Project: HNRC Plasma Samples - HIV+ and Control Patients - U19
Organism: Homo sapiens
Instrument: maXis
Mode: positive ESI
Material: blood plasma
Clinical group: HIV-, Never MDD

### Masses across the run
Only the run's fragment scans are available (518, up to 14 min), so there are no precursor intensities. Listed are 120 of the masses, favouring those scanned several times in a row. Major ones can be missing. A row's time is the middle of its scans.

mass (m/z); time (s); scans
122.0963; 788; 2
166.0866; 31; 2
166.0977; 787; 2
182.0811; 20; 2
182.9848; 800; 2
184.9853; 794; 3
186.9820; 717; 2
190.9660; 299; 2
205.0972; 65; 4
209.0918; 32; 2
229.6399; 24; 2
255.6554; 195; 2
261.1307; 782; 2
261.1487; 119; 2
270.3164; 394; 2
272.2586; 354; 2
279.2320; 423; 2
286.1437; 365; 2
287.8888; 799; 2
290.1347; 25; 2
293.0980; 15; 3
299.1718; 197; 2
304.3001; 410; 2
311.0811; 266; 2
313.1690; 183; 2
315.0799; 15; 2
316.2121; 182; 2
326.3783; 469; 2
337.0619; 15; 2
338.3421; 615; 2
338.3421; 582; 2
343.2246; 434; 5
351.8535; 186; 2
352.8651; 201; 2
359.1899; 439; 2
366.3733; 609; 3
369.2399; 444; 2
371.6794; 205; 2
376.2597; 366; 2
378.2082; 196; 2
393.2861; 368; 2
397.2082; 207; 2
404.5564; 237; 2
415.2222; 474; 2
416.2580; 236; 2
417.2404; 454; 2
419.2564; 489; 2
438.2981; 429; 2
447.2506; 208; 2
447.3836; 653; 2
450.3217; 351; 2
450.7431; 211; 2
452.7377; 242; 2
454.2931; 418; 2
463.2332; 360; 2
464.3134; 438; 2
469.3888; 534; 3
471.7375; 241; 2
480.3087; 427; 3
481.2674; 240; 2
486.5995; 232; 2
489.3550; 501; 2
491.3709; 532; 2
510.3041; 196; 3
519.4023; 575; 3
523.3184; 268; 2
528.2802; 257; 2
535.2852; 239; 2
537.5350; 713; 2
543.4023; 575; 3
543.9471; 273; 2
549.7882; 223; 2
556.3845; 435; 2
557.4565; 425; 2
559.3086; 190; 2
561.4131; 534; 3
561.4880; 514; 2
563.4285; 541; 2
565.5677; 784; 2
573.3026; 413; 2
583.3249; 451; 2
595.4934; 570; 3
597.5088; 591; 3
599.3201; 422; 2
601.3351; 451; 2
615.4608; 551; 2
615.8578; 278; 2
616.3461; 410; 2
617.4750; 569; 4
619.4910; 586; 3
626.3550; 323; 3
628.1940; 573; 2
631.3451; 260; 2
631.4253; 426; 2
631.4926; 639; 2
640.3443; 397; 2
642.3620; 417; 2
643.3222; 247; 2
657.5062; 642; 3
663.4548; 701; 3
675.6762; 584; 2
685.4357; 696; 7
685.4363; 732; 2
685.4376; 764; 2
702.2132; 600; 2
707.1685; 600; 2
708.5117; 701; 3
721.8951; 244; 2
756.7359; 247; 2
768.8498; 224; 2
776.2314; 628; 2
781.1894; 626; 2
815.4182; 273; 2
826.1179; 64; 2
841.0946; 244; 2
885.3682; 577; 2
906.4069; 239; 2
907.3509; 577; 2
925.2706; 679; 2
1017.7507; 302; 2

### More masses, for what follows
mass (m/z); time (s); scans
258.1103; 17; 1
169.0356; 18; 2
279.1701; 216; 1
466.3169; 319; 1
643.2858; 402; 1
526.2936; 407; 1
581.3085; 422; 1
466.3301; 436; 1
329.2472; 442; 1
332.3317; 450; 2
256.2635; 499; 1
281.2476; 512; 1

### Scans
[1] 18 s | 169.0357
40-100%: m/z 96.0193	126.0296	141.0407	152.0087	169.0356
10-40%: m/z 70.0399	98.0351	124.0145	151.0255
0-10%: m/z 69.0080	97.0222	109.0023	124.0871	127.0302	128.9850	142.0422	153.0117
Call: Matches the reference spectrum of Uric acid. Formula C5H4N4O3, ion [M+H]+, structure [nH]1c(=O)[nH]c(=O)c2[nH]c(=O)[nH]c12. Stereochemistry is not determined.
Peaks: m/z 96.0193 C3H2N3O+ loss of C2H3NO2; m/z 98.0351 C3H4N3O+ loss of C2HNO2; m/z 124.0145 C4H2N3O2+ loss of CH3NO; m/z 126.0296 C4H4N3O2+ loss of HNCO; m/z 141.0407 C4H5N4O2+ loss of CO; m/z 151.0255 C5H3N4O2+ loss of H2O; m/z 169.0356 precursor

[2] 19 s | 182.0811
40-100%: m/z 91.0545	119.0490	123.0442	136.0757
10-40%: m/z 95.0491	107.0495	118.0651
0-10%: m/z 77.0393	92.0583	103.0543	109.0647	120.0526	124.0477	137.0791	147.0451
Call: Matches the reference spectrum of Tyrosine. Formula C9H11NO3, ion [M+H]+, structure NC(Cc1ccc(O)cc1)C(=O)O. Isomers are not excluded.
Peaks: m/z 77.0393 C6H5+ phenyl; m/z 91.0545 C7H7+ benzyl/tropylium; m/z 95.0491 C6H7O+ loss of C3H5NO2; m/z 103.0543 C8H7+ loss of CH5NO3; m/z 107.0495 C7H7O+ hydroxybenzyl; m/z 109.0647 C7H9O+ loss of C2H3NO2; m/z 118.0651 C8H8N+ loss of CH2O2 + H2O; m/z 119.0490 C8H7O+ loss of CH5NO2; m/z 123.0442 C7H7O2+ loss of C2H5NO; m/z 136.0757 C8H10NO+ tyrosine immonium

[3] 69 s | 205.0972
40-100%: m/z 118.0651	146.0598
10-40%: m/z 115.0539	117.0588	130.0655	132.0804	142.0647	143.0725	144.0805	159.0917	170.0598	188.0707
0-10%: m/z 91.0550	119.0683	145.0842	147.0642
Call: Neutral formula C11H12N2O2 ([M+H]+); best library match Tryptophan, SMILES NC(Cc1c[nH]c2ccccc12)C(=O)O. Isomers are not excluded.
Peaks: m/z 91.0550 C7H7+ loss of C4H6N2O2; m/z 115.0539 C9H7+ loss of C2H6N2O2; m/z 118.0651 C8H8N+ loss of C3H5NO2; m/z 130.0655 C9H8N+ indolylmethyl (quinolinium); m/z 132.0804 C9H10N+ loss of C2H3NO2; m/z 142.0647 C10H8N+ loss of CH5NO2; m/z 143.0725 C10H9N+•; m/z 144.0805 C10H10N+ loss of CH3NO2; m/z 146.0598 C9H8NO+ loss of C2H5NO; m/z 159.0917 C10H11N2+ tryptophan immonium; m/z 170.0598 C11H8NO+ loss of H2O + NH3; m/z 188.0707 C11H10NO2+ loss of NH3

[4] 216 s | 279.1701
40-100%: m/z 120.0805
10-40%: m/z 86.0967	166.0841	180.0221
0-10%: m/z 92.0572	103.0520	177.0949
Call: [M+H]+ of C15H22N2O3; a weak lead is H-Phe-Leu-OH, CC(C)CC(NC(=O)C(N)Cc1ccccc1)C(=O)O or something close to it.
Peaks: m/z 86.0967 C5H12N+ loss of C10H11NO3; m/z 120.0805 C8H10N+ loss of C7H13NO3

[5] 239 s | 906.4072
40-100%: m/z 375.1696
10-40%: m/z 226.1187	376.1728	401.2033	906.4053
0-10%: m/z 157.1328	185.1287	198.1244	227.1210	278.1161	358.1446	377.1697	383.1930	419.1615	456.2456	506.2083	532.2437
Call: [M+H]+ of C37H63N9O13S2; a weak lead is CSCCC(NC(=O)C(CCC(N)=O)NC(=O)C1CCCN1C(=O)C(CCSC)NC(=O)C(CC(=O)O)NC(=O)C(NC(=O)C(CC(C)C)NC(=O)C(C)N)C(C)O)C(=O)O or something close to it.
Peaks: m/z 185.1287 C9H17N2O2+; m/z 906.4053 precursor
Ranked candidates for C37H63N9O13S2 [M+H]+: 0.40 CSCCC(NC(=O)C(CCC(N)=O)NC(=O)C1CCCN1C(=O)C(CCSC)NC(=O)C(CC(=O)O)NC(=O)C(NC(=O)C(CC(C)C)NC(=O)C(C)N)C(C)O)C(=O)O; 0.03 CSCCC(NC(=O)C(CCC(N)=O)NC(=O)C1CCCN1C(=O)C(CCSC)NC(=O)C(CC(=O)O)NC(=O)C(NC(=O)C(C)NC(=O)C(N)CC(C)C)C(C)O)C(=O)O (in silico); 0.57 not listed

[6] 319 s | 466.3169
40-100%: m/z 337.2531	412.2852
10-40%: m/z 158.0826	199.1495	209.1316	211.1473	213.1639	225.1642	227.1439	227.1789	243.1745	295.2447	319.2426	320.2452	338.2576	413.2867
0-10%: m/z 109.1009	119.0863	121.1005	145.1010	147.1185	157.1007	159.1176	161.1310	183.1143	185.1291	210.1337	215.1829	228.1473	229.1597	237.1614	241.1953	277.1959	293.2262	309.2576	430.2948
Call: [M+H]+ of C26H43NO6. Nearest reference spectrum glycocholic acid, CC(CCC(=O)NCC(=O)O)C1CCC2C3C(O)CC4CC(O)CCC4(C)C3CC(O)C12C; the fit is partial, so an isomer is as likely.
Peaks: m/z 109.1009 C8H13+; m/z 119.0863 C9H11+; m/z 121.1005 C9H13+; m/z 145.1010 C11H13+; m/z 157.1007 C12H13+; m/z 159.1176 C12H15+; m/z 209.1316 C16H17+; m/z 211.1473 C16H19+; m/z 213.1639 C16H21+; m/z 225.1642 C17H21+; m/z 227.1439 C16H19O+; m/z 227.1789 C17H23+; m/z 241.1953 C18H25+; m/z 319.2426 C24H31+; m/z 337.2531 C24H33O+; m/z 412.2852 C26H38NO3+ loss of 3 H2O

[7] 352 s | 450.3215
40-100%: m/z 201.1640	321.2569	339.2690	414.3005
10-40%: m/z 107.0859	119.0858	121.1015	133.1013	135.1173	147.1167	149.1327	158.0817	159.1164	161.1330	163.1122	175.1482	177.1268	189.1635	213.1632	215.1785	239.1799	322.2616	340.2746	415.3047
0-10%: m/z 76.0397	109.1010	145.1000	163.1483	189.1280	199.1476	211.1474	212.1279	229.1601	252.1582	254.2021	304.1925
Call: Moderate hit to Glycoursodeoxycholic acid, CC(CCC(=O)NCC(=O)O)C1CCC2C3C(O)CC4CC(O)CCC4(C)C3CCC12C; C26H43NO5 as [M+H]+. The formula is firmer than the structure. The isomer glycodeoxycholic acid (CC(CCC(=O)NCC(=O)O)C1CCC2C3CCC4CC(O)CCC4(C)C3CC(O)C12C) fits about as well.
Peaks: m/z 76.0397 C2H6NO2+; m/z 107.0859 C8H11+; m/z 109.1010 C8H13+; m/z 119.0858 C9H11+; m/z 121.1015 C9H13+; m/z 133.1013 C10H13+; m/z 135.1173 C10H15+; m/z 147.1167 C11H15+; m/z 149.1327 C11H17+; m/z 158.0817 C7H12NO3+; m/z 159.1164 C12H15+; m/z 161.1330 C12H17+; m/z 163.1122 C11H15O+; m/z 163.1483 C12H19+; m/z 175.1482 C13H19+; m/z 177.1268 C12H17O+; m/z 189.1635 C14H21+; m/z 199.1476 C15H19+; m/z 201.1640 C15H21+; m/z 211.1474 C16H19+; m/z 213.1632 C16H21+; m/z 215.1785 C16H23+; m/z 239.1799 C18H23+; m/z 321.2569 C24H33+; m/z 339.2690 C24H35O+; m/z 414.3005 C26H40NO3+ loss of 2 H2O

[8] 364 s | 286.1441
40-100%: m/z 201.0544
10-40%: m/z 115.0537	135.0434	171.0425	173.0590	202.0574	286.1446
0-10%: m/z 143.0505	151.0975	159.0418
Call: [M+H]+ of Piperine (C17H19NO3); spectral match. O=C(C=CC=Cc1ccc2c(c1)OCO2)N1CCCCC1.
Peaks: m/z 115.0537 C9H7+ loss of C8H13NO3; m/z 135.0434 C8H7O2+ loss of C9H13NO; m/z 173.0590 C11H9O2+ loss of C6H11NO; m/z 201.0544 C12H9O3+ loss of C5H11N; m/z 286.1446 precursor

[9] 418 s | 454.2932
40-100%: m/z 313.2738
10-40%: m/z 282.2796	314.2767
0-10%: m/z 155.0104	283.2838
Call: [M+H]+ of LPE 16:0, C21H44NO7P (rule-based lipid annotation). The spectrum gives chain length, not branching or attachment site.
Peaks: m/z 282.2796 C18H36NO+ loss of C3H9O6P; m/z 313.2738 C19H37O3+ loss of C2H8NO4P

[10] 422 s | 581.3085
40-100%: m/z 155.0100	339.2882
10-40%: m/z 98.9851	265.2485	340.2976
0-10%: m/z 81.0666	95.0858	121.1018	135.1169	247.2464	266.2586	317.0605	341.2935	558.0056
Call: A weak lead: LPI 18:1, C27H51O12P, [M+H-H2O]+.
Peaks: m/z 95.0858 C7H11+; m/z 98.9851 H4O4P+; m/z 121.1018 C9H13+; m/z 135.1169 C10H15+; m/z 155.0100 C3H8O5P+; m/z 339.2882 C21H39O3+

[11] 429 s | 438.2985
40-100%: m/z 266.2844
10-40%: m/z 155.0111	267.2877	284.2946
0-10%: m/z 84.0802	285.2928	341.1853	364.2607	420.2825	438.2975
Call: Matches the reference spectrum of LPE O-16:1: C21H44NO6P, ion [M+H]+. The chain is known only by its carbons and double bonds.
Peaks: m/z 84.0802 C5H10N+; m/z 155.0111 C3H8O5P+; m/z 266.2844 C18H36N+ loss of C3H9O6P; m/z 284.2946 C18H38NO+ loss of C3H7O5P; m/z 364.2607 C18H39NO4P+ loss of C3H6O2; m/z 438.2975 precursor

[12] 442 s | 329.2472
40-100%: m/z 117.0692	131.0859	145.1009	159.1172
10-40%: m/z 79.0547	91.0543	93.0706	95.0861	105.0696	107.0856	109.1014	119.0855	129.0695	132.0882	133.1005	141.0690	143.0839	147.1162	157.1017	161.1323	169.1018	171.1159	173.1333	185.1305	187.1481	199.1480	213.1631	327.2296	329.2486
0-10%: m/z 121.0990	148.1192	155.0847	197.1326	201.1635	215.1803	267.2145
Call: Likely the lipid FA 22:5;O (C22H34O3, [M+H-H2O]+).
Peaks: m/z 79.0547 C6H7+; m/z 91.0543 C7H7+; m/z 93.0706 C7H9+; m/z 95.0861 C7H11+; m/z 105.0696 C8H9+; m/z 107.0856 C8H11+; m/z 109.1014 C8H13+; m/z 117.0692 C9H9+; m/z 119.0855 C9H11+; m/z 129.0695 C10H9+; m/z 131.0859 C10H11+ loss of C12H22O2; m/z 133.1005 C10H13+ loss of C12H20O2; m/z 141.0690 C11H9+ loss of C11H24O2; m/z 145.1009 C11H13+ loss of C11H20O2; m/z 147.1162 C11H15+ loss of C11H18O2; m/z 155.0847 C12H11+ loss of C10H22O2; m/z 157.1017 C12H13+ loss of C10H20O2; m/z 159.1172 C12H15+ loss of C10H18O2; m/z 161.1323 C12H17+ loss of C10H16O2; m/z 169.1018 C13H13+ loss of C9H20O2; m/z 171.1159 C13H15+ loss of C9H18O2; m/z 173.1333 C13H17+ loss of C9H16O2; m/z 187.1481 C14H19+ loss of C8H14O2; m/z 197.1326 C15H17+ loss of C7H16O2; m/z 199.1480 C15H19+ loss of C7H14O2; m/z 201.1635 C15H21+ loss of C7H12O2; m/z 213.1631 C16H21+ loss of C6H12O2; m/z 215.1803 C16H23+ loss of C6H10O2; m/z 329.2486 precursor

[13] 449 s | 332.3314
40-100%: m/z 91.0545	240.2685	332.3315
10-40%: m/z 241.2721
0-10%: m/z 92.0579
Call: Benzyl-dimethyl-tetradecylammonium, CCCCCCCCCCCCCC[N+](C)(C)Cc1ccccc1 or a close isomer (C23H42N, [M]+).
Peaks: m/z 91.0545 C7H7+; m/z 240.2685 C16H34N+ loss of C7H8; m/z 332.3315 precursor

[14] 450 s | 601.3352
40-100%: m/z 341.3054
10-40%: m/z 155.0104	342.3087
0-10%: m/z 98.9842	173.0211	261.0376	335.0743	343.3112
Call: Likely the lipid LPI 18:0 (C27H53O12P, [M+H]+).
Peaks: m/z 98.9842 H4O4P+; m/z 155.0104 C3H8O5P+; m/z 341.3054 C21H41O3+

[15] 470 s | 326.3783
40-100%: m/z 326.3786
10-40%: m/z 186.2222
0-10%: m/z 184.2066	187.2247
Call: Didecyl-dimethylammonium, CCCCCCCCCC[N+](C)(C)CCCCCCCCCC or a close isomer (C22H48N, [M]+).
Peaks: m/z 184.2066 C12H26N+ loss of C10H22; m/z 186.2222 C12H28N+ loss of C10H20; m/z 326.3786 precursor

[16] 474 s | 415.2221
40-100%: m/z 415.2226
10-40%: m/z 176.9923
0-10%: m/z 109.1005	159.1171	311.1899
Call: [M+Na]+ of C19H37O6P; probably CPA(16:0/0:0), CCCCCCCCCCCCCCCC(=O)OCC1COP(=O)(O)O1 or a near isomer.
Peaks: m/z 109.1005 C8H13+; m/z 159.1171 C12H15+; m/z 176.9923 C3H7NaO5P+; m/z 415.2226 precursor

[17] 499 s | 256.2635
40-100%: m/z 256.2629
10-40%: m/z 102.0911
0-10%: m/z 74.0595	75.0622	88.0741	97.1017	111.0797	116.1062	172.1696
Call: [M+H]+ of C16H33NO; a weak lead is Palmitamide, CCCCCCCCCCCCCCCC(N)=O or something close to it.
Peaks: m/z 74.0595 C3H8NO+ loss of C13H26; m/z 97.1017 C7H13+ loss of C9H21NO; m/z 102.0911 C5H12NO+ loss of C11H22; m/z 111.0797 C7H11O+; m/z 116.1062 C6H14NO+ loss of C10H20; m/z 172.1696 C10H22NO+ loss of C6H12; m/z 256.2629 precursor
Ranked candidates for C16H33NO [M+H]+: 0.23 Palmitamide, CCCCCCCCCCCCCCCC(N)=O; 0.77 not listed

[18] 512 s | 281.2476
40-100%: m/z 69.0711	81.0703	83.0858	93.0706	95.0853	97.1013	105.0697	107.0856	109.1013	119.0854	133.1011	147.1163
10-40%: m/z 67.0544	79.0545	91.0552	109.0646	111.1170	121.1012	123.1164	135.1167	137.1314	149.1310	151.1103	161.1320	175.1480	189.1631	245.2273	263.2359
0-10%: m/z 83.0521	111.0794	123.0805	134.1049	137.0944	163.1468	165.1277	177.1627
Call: A weak lead: FA 18:1;O, C18H34O3, [M+H-H2O]+.
Peaks: m/z 67.0544 C5H7+; m/z 79.0545 C6H7+; m/z 81.0703 C6H9+; m/z 83.0858 C6H11+ loss of C12H22O2; m/z 91.0552 C7H7+; m/z 93.0706 C7H9+ loss of C11H24O2; m/z 95.0853 C7H11+ loss of C11H22O2; m/z 97.1013 C7H13+ loss of C11H20O2; m/z 105.0697 C8H9+; m/z 107.0856 C8H11+ loss of C10H22O2; m/z 109.0646 C7H9O+ loss of C11H24O; m/z 109.1013 C8H13+ loss of C10H20O2; m/z 111.1170 C8H15+ loss of C10H18O2; m/z 119.0854 C9H11+; m/z 121.1012 C9H13+ loss of C9H20O2; m/z 123.0805 C8H11O+ loss of C10H22O; m/z 123.1164 C9H15+ loss of C9H18O2; m/z 133.1011 C10H13+; m/z 135.1167 C10H15+ loss of C8H18O2; m/z 147.1163 C11H15+; m/z 165.1277 C11H17O+ loss of C7H16O; m/z 177.1627 C13H21+ loss of C5H12O2; m/z 263.2359 C18H31O+ loss of H2O

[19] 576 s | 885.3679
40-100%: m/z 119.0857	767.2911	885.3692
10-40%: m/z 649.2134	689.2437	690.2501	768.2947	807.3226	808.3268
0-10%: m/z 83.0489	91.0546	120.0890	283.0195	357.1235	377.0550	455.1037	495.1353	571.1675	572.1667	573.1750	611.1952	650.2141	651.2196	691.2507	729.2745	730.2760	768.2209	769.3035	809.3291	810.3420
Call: Tentatively CC(C)(c1ccccc1)c1ccc(OP2(=O)OCC3(CO2)COP(=O)(Oc2ccc(C(C)(C)c4ccccc4)cc2C(C)(C)c2ccccc2)OC3)c(C(C)(C)c2ccccc2)c1 (C53H58O8P2, [M+H]+).
Peaks: m/z 83.0489 C5H7O+; m/z 91.0546 C7H7+; m/z 119.0857 C9H11+; m/z 377.0550 C14H19O8P2+; m/z 455.1037 C27H20O5P+; m/z 495.1353 C30H24O5P+; m/z 571.1675 C36H28O5P+; m/z 573.1750 C36H31O3P2+; m/z 611.1952 C32H37O8P2+; m/z 729.2745 C41H47O8P2+ loss of C12H12; m/z 769.3035 C44H51O8P2+ loss of C9H8; m/z 807.3226 C47H53O8P2+ loss of C6H6; m/z 885.3692 precursor
Ranked candidates for C53H58O8P2 [M+H]+: 0.55 CC(C)(c1ccccc1)c1ccc(OP2(=O)OCC3(CO2)COP(=O)(Oc2ccc(C(C)(C)c4ccccc4)cc2C(C)(C)c2ccccc2)OC3)c(C(C)(C)c2ccccc2)c1; 0.45 not listed

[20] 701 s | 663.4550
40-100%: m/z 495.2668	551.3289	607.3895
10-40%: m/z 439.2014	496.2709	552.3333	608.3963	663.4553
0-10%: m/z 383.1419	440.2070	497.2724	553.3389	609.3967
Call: [M+H]+ of Tris(2,4-di-tert-butylphenyl)phosphate (C42H63O4P); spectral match. CC(C)(C)c1ccc(OP(=O)(Oc2ccc(C(C)(C)C)cc2C(C)(C)C)Oc2ccc(C(C)(C)C)cc2C(C)(C)C)c(C(C)(C)C)c1 A positional isomer or stereoisomer could give the same spectrum.
Peaks: m/z 495.2668 C30H40O4P+ loss of C12H24; m/z 551.3289 C34H48O4P+ loss of C8H16; m/z 607.3895 C38H56O4P+ loss of C4H8; m/z 663.4553 precursor

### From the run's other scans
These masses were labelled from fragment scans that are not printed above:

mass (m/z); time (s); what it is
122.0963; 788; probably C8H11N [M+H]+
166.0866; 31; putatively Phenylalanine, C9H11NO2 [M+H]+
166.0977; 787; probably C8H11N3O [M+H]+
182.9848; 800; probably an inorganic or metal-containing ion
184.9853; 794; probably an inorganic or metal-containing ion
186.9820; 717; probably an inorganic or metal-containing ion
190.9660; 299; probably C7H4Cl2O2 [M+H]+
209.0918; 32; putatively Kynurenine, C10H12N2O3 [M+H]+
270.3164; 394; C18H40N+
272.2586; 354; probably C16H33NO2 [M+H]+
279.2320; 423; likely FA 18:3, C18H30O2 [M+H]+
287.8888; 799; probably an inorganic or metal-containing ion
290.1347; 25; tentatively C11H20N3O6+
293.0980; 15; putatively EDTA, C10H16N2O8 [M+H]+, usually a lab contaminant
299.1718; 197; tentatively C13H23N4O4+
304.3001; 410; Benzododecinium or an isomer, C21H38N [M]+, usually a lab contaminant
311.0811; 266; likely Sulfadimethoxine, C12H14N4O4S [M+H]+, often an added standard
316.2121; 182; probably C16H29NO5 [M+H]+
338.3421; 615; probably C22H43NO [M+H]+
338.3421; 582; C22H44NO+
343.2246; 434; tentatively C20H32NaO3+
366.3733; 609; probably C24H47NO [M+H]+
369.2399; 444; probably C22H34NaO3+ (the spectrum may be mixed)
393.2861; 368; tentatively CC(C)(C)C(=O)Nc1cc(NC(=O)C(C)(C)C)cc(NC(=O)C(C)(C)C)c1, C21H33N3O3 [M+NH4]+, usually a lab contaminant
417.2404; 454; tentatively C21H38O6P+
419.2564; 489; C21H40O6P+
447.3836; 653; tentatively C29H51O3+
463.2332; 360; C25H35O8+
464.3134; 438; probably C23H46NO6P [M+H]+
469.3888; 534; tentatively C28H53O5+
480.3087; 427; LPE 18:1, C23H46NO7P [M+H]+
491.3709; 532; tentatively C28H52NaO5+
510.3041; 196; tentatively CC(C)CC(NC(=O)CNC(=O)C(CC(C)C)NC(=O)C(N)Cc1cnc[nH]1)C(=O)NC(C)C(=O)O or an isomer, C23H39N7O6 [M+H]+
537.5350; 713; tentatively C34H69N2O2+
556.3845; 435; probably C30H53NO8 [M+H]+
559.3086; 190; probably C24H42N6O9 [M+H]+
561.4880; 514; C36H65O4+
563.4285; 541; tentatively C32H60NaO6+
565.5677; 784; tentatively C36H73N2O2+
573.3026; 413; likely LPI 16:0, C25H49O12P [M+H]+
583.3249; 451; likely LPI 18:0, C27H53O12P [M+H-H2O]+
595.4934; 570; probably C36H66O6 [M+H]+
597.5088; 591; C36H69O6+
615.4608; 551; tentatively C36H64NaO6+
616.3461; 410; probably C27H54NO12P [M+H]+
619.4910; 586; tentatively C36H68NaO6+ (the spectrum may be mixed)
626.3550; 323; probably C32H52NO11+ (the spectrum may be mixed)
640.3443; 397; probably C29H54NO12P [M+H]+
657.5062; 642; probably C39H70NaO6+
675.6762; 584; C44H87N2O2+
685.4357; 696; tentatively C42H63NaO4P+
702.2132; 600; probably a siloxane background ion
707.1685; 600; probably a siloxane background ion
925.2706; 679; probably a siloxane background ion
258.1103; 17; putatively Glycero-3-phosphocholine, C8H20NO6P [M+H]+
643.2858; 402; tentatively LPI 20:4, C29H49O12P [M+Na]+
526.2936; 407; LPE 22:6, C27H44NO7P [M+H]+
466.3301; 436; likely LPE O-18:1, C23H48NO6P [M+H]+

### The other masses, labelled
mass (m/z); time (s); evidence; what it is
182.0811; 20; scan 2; putatively Tyrosine, C9H11NO3 [M+H]+
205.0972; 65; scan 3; putatively Tryptophan, C11H12N2O2 [M+H]+
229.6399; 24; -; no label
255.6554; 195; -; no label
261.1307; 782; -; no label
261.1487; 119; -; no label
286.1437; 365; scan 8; putatively Piperine, C17H19NO3 [M+H]+
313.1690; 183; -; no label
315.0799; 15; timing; probably [M+Na]+ of the molecule that gives 293.0980 (putatively EDTA), usually a lab contaminant
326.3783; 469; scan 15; Didecyl-dimethylammonium or an isomer, C22H48N [M]+, usually a lab contaminant
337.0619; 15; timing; probably [M+2Na-H]+ of the molecule that gives 293.0980 (putatively EDTA), usually a lab contaminant
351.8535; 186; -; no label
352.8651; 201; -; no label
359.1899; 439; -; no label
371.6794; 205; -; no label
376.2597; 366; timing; probably [M+H]+ of the molecule that gives 393.2861 (C21H33N3O3), usually a lab contaminant
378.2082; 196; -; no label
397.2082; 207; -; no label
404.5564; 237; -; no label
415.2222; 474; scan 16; likely CPA(16:0/0:0) or an isomer, C19H37O6P [M+Na]+
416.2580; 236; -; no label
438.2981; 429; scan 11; putatively LPE O-16:1, C21H44NO6P [M+H]+
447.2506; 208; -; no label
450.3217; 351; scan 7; tentatively Glycoursodeoxycholic acid or an isomer, C26H43NO5 [M+H]+
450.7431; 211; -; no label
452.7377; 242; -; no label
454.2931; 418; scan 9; LPE 16:0, C21H44NO7P [M+H]+
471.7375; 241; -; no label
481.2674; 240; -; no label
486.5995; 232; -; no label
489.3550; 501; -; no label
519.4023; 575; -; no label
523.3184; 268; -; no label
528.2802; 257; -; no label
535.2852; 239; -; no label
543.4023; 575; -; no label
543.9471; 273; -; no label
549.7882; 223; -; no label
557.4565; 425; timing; probably [2M+H]+ of the molecule that gives 279.2320 (likely FA 18:3)
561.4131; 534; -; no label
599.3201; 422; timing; probably [M+H]+ of the molecule that gives 581.3085 (tentatively LPI 18:1)
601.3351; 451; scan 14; likely LPI 18:0, C27H53O12P [M+H]+
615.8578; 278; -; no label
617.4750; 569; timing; probably [M+Na]+ of the molecule that gives 595.4934 (C36H66O6)
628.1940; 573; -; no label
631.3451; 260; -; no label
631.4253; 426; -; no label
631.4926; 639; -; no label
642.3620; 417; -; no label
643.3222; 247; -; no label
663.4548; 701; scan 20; putatively Tris(2,4-di-tert-butylphenyl)phosphate, C42H63O4P [M+H]+, usually a lab contaminant
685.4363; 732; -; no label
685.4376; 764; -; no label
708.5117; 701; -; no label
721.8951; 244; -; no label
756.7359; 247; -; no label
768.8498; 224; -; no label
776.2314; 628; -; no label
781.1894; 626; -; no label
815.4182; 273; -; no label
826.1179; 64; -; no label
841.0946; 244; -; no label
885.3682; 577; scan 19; tentatively CC(C)(c1ccccc1)c1ccc(OP2(=O)OCC3(CO2)COP(=O)(Oc2ccc(C(C)(C)c4ccccc4)cc2C(C)(C)c2ccccc2)OC3)c(C(C)(C)c2ccccc2)c1, C53H58O8P2 [M+H]+, usually a lab contaminant
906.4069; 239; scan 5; tentatively CSCCC(NC(=O)C(CCC(N)=O)NC(=O)C1CCCN1C(=O)C(CCSC)NC(=O)C(CC(=O)O)NC(=O)C(NC(=O)C(CC(C)C)NC(=O)C(C)N)C(C)O)C(=O)O or an isomer, C37H63N9O13S2 [M+H]+
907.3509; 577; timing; probably [M+Na]+ of the molecule that gives 885.3682 (C53H58O8P2), usually a lab contaminant
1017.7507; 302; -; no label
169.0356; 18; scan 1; putatively Uric acid, C5H4N4O3 [M+H]+
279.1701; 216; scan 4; tentatively H-Phe-Leu-OH or an isomer, C15H22N2O3 [M+H]+
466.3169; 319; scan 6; tentatively glycocholic acid or an isomer, C26H43NO6 [M+H]+
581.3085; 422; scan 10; tentatively LPI 18:1, C27H51O12P [M+H-H2O]+
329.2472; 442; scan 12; likely FA 22:5;O, C22H34O3 [M+H-H2O]+
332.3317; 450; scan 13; Benzyl-dimethyl-tetradecylammonium or an isomer, C23H42N [M]+, usually a lab contaminant
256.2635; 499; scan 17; tentatively Palmitamide or an isomer, C16H33NO [M+H]+, usually a lab contaminant
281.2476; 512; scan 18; tentatively FA 18:1;O, C18H34O3 [M+H-H2O]+

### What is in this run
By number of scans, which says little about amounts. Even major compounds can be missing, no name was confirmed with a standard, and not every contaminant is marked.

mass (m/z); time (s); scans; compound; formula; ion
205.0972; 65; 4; putatively Tryptophan; C11H12N2O2; [M+H]+
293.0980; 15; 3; putatively EDTA, usually a lab contaminant; C10H16N2O8; [M+H]+
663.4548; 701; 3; putatively Tris(2,4-di-tert-butylphenyl)phosphate, usually a lab contaminant; C42H63O4P; [M+H]+
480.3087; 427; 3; LPE 18:1; C23H46NO7P; [M+H]+
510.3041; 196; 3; tentatively CC(C)CC(NC(=O)CNC(=O)C(CC(C)C)NC(=O)C(N)Cc1cnc[nH]1)C(=O)NC(C)C(=O)O or an isomer; C23H39N7O6; [M+H]+
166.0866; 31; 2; putatively Phenylalanine; C9H11NO2; [M+H]+
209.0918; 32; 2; putatively Kynurenine; C10H12N2O3; [M+H]+
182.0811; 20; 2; putatively Tyrosine; C9H11NO3; [M+H]+
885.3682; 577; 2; tentatively CC(C)(c1ccccc1)c1ccc(OP2(=O)OCC3(CO2)COP(=O)(Oc2ccc(C(C)(C)c4ccccc4)cc2C(C)(C)c2ccccc2)OC3)c(C(C)(C)c2ccccc2)c1, usually a lab contaminant; C53H58O8P2; [M+H]+
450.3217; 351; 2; tentatively Glycoursodeoxycholic acid or an isomer; C26H43NO5; [M+H]+
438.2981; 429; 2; putatively LPE O-16:1; C21H44NO6P; [M+H]+
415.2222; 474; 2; likely CPA(16:0/0:0) or an isomer; C19H37O6P; [M+Na]+
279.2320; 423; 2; likely FA 18:3; C18H30O2; [M+H]+
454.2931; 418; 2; LPE 16:0; C21H44NO7P; [M+H]+
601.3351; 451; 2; likely LPI 18:0; C27H53O12P; [M+H]+
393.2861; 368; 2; tentatively CC(C)(C)C(=O)Nc1cc(NC(=O)C(C)(C)C)cc(NC(=O)C(C)(C)C)c1, usually a lab contaminant; C21H33N3O3; [M+NH4]+
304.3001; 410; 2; Benzododecinium or an isomer, usually a lab contaminant; C21H38N; [M]+
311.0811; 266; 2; likely Sulfadimethoxine, often an added standard; C12H14N4O4S; [M+H]+
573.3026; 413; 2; likely LPI 16:0; C25H49O12P; [M+H]+
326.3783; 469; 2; Didecyl-dimethylammonium or an isomer, usually a lab contaminant; C22H48N; [M]+
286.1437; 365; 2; putatively Piperine; C17H19NO3; [M+H]+
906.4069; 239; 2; tentatively CSCCC(NC(=O)C(CCC(N)=O)NC(=O)C1CCCN1C(=O)C(CCSC)NC(=O)C(CC(=O)O)NC(=O)C(NC(=O)C(CC(C)C)NC(=O)C(C)N)C(C)O)C(=O)O or an isomer; C37H63N9O13S2; [M+H]+
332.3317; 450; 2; Benzyl-dimethyl-tetradecylammonium or an isomer, usually a lab contaminant; C23H42N; [M]+
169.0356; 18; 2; putatively Uric acid; C5H4N4O3; [M+H]+
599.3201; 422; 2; tentatively LPI 18:1; C27H51O12P; probably [M+H]+
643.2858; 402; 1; tentatively LPI 20:4; C29H49O12P; [M+Na]+
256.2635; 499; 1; tentatively Palmitamide or an isomer, usually a lab contaminant; C16H33NO; [M+H]+
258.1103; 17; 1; putatively Glycero-3-phosphocholine; C8H20NO6P; [M+H]+
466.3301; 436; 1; likely LPE O-18:1; C23H48NO6P; [M+H]+
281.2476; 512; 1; tentatively FA 18:1;O; C18H34O3; [M+H-H2O]+
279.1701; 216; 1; tentatively H-Phe-Leu-OH or an isomer; C15H22N2O3; [M+H]+
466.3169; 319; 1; tentatively glycocholic acid or an isomer; C26H43NO6; [M+H]+
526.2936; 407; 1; LPE 22:6; C27H44NO7P; [M+H]+
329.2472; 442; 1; likely FA 22:5;O; C22H34O3; [M+H-H2O]+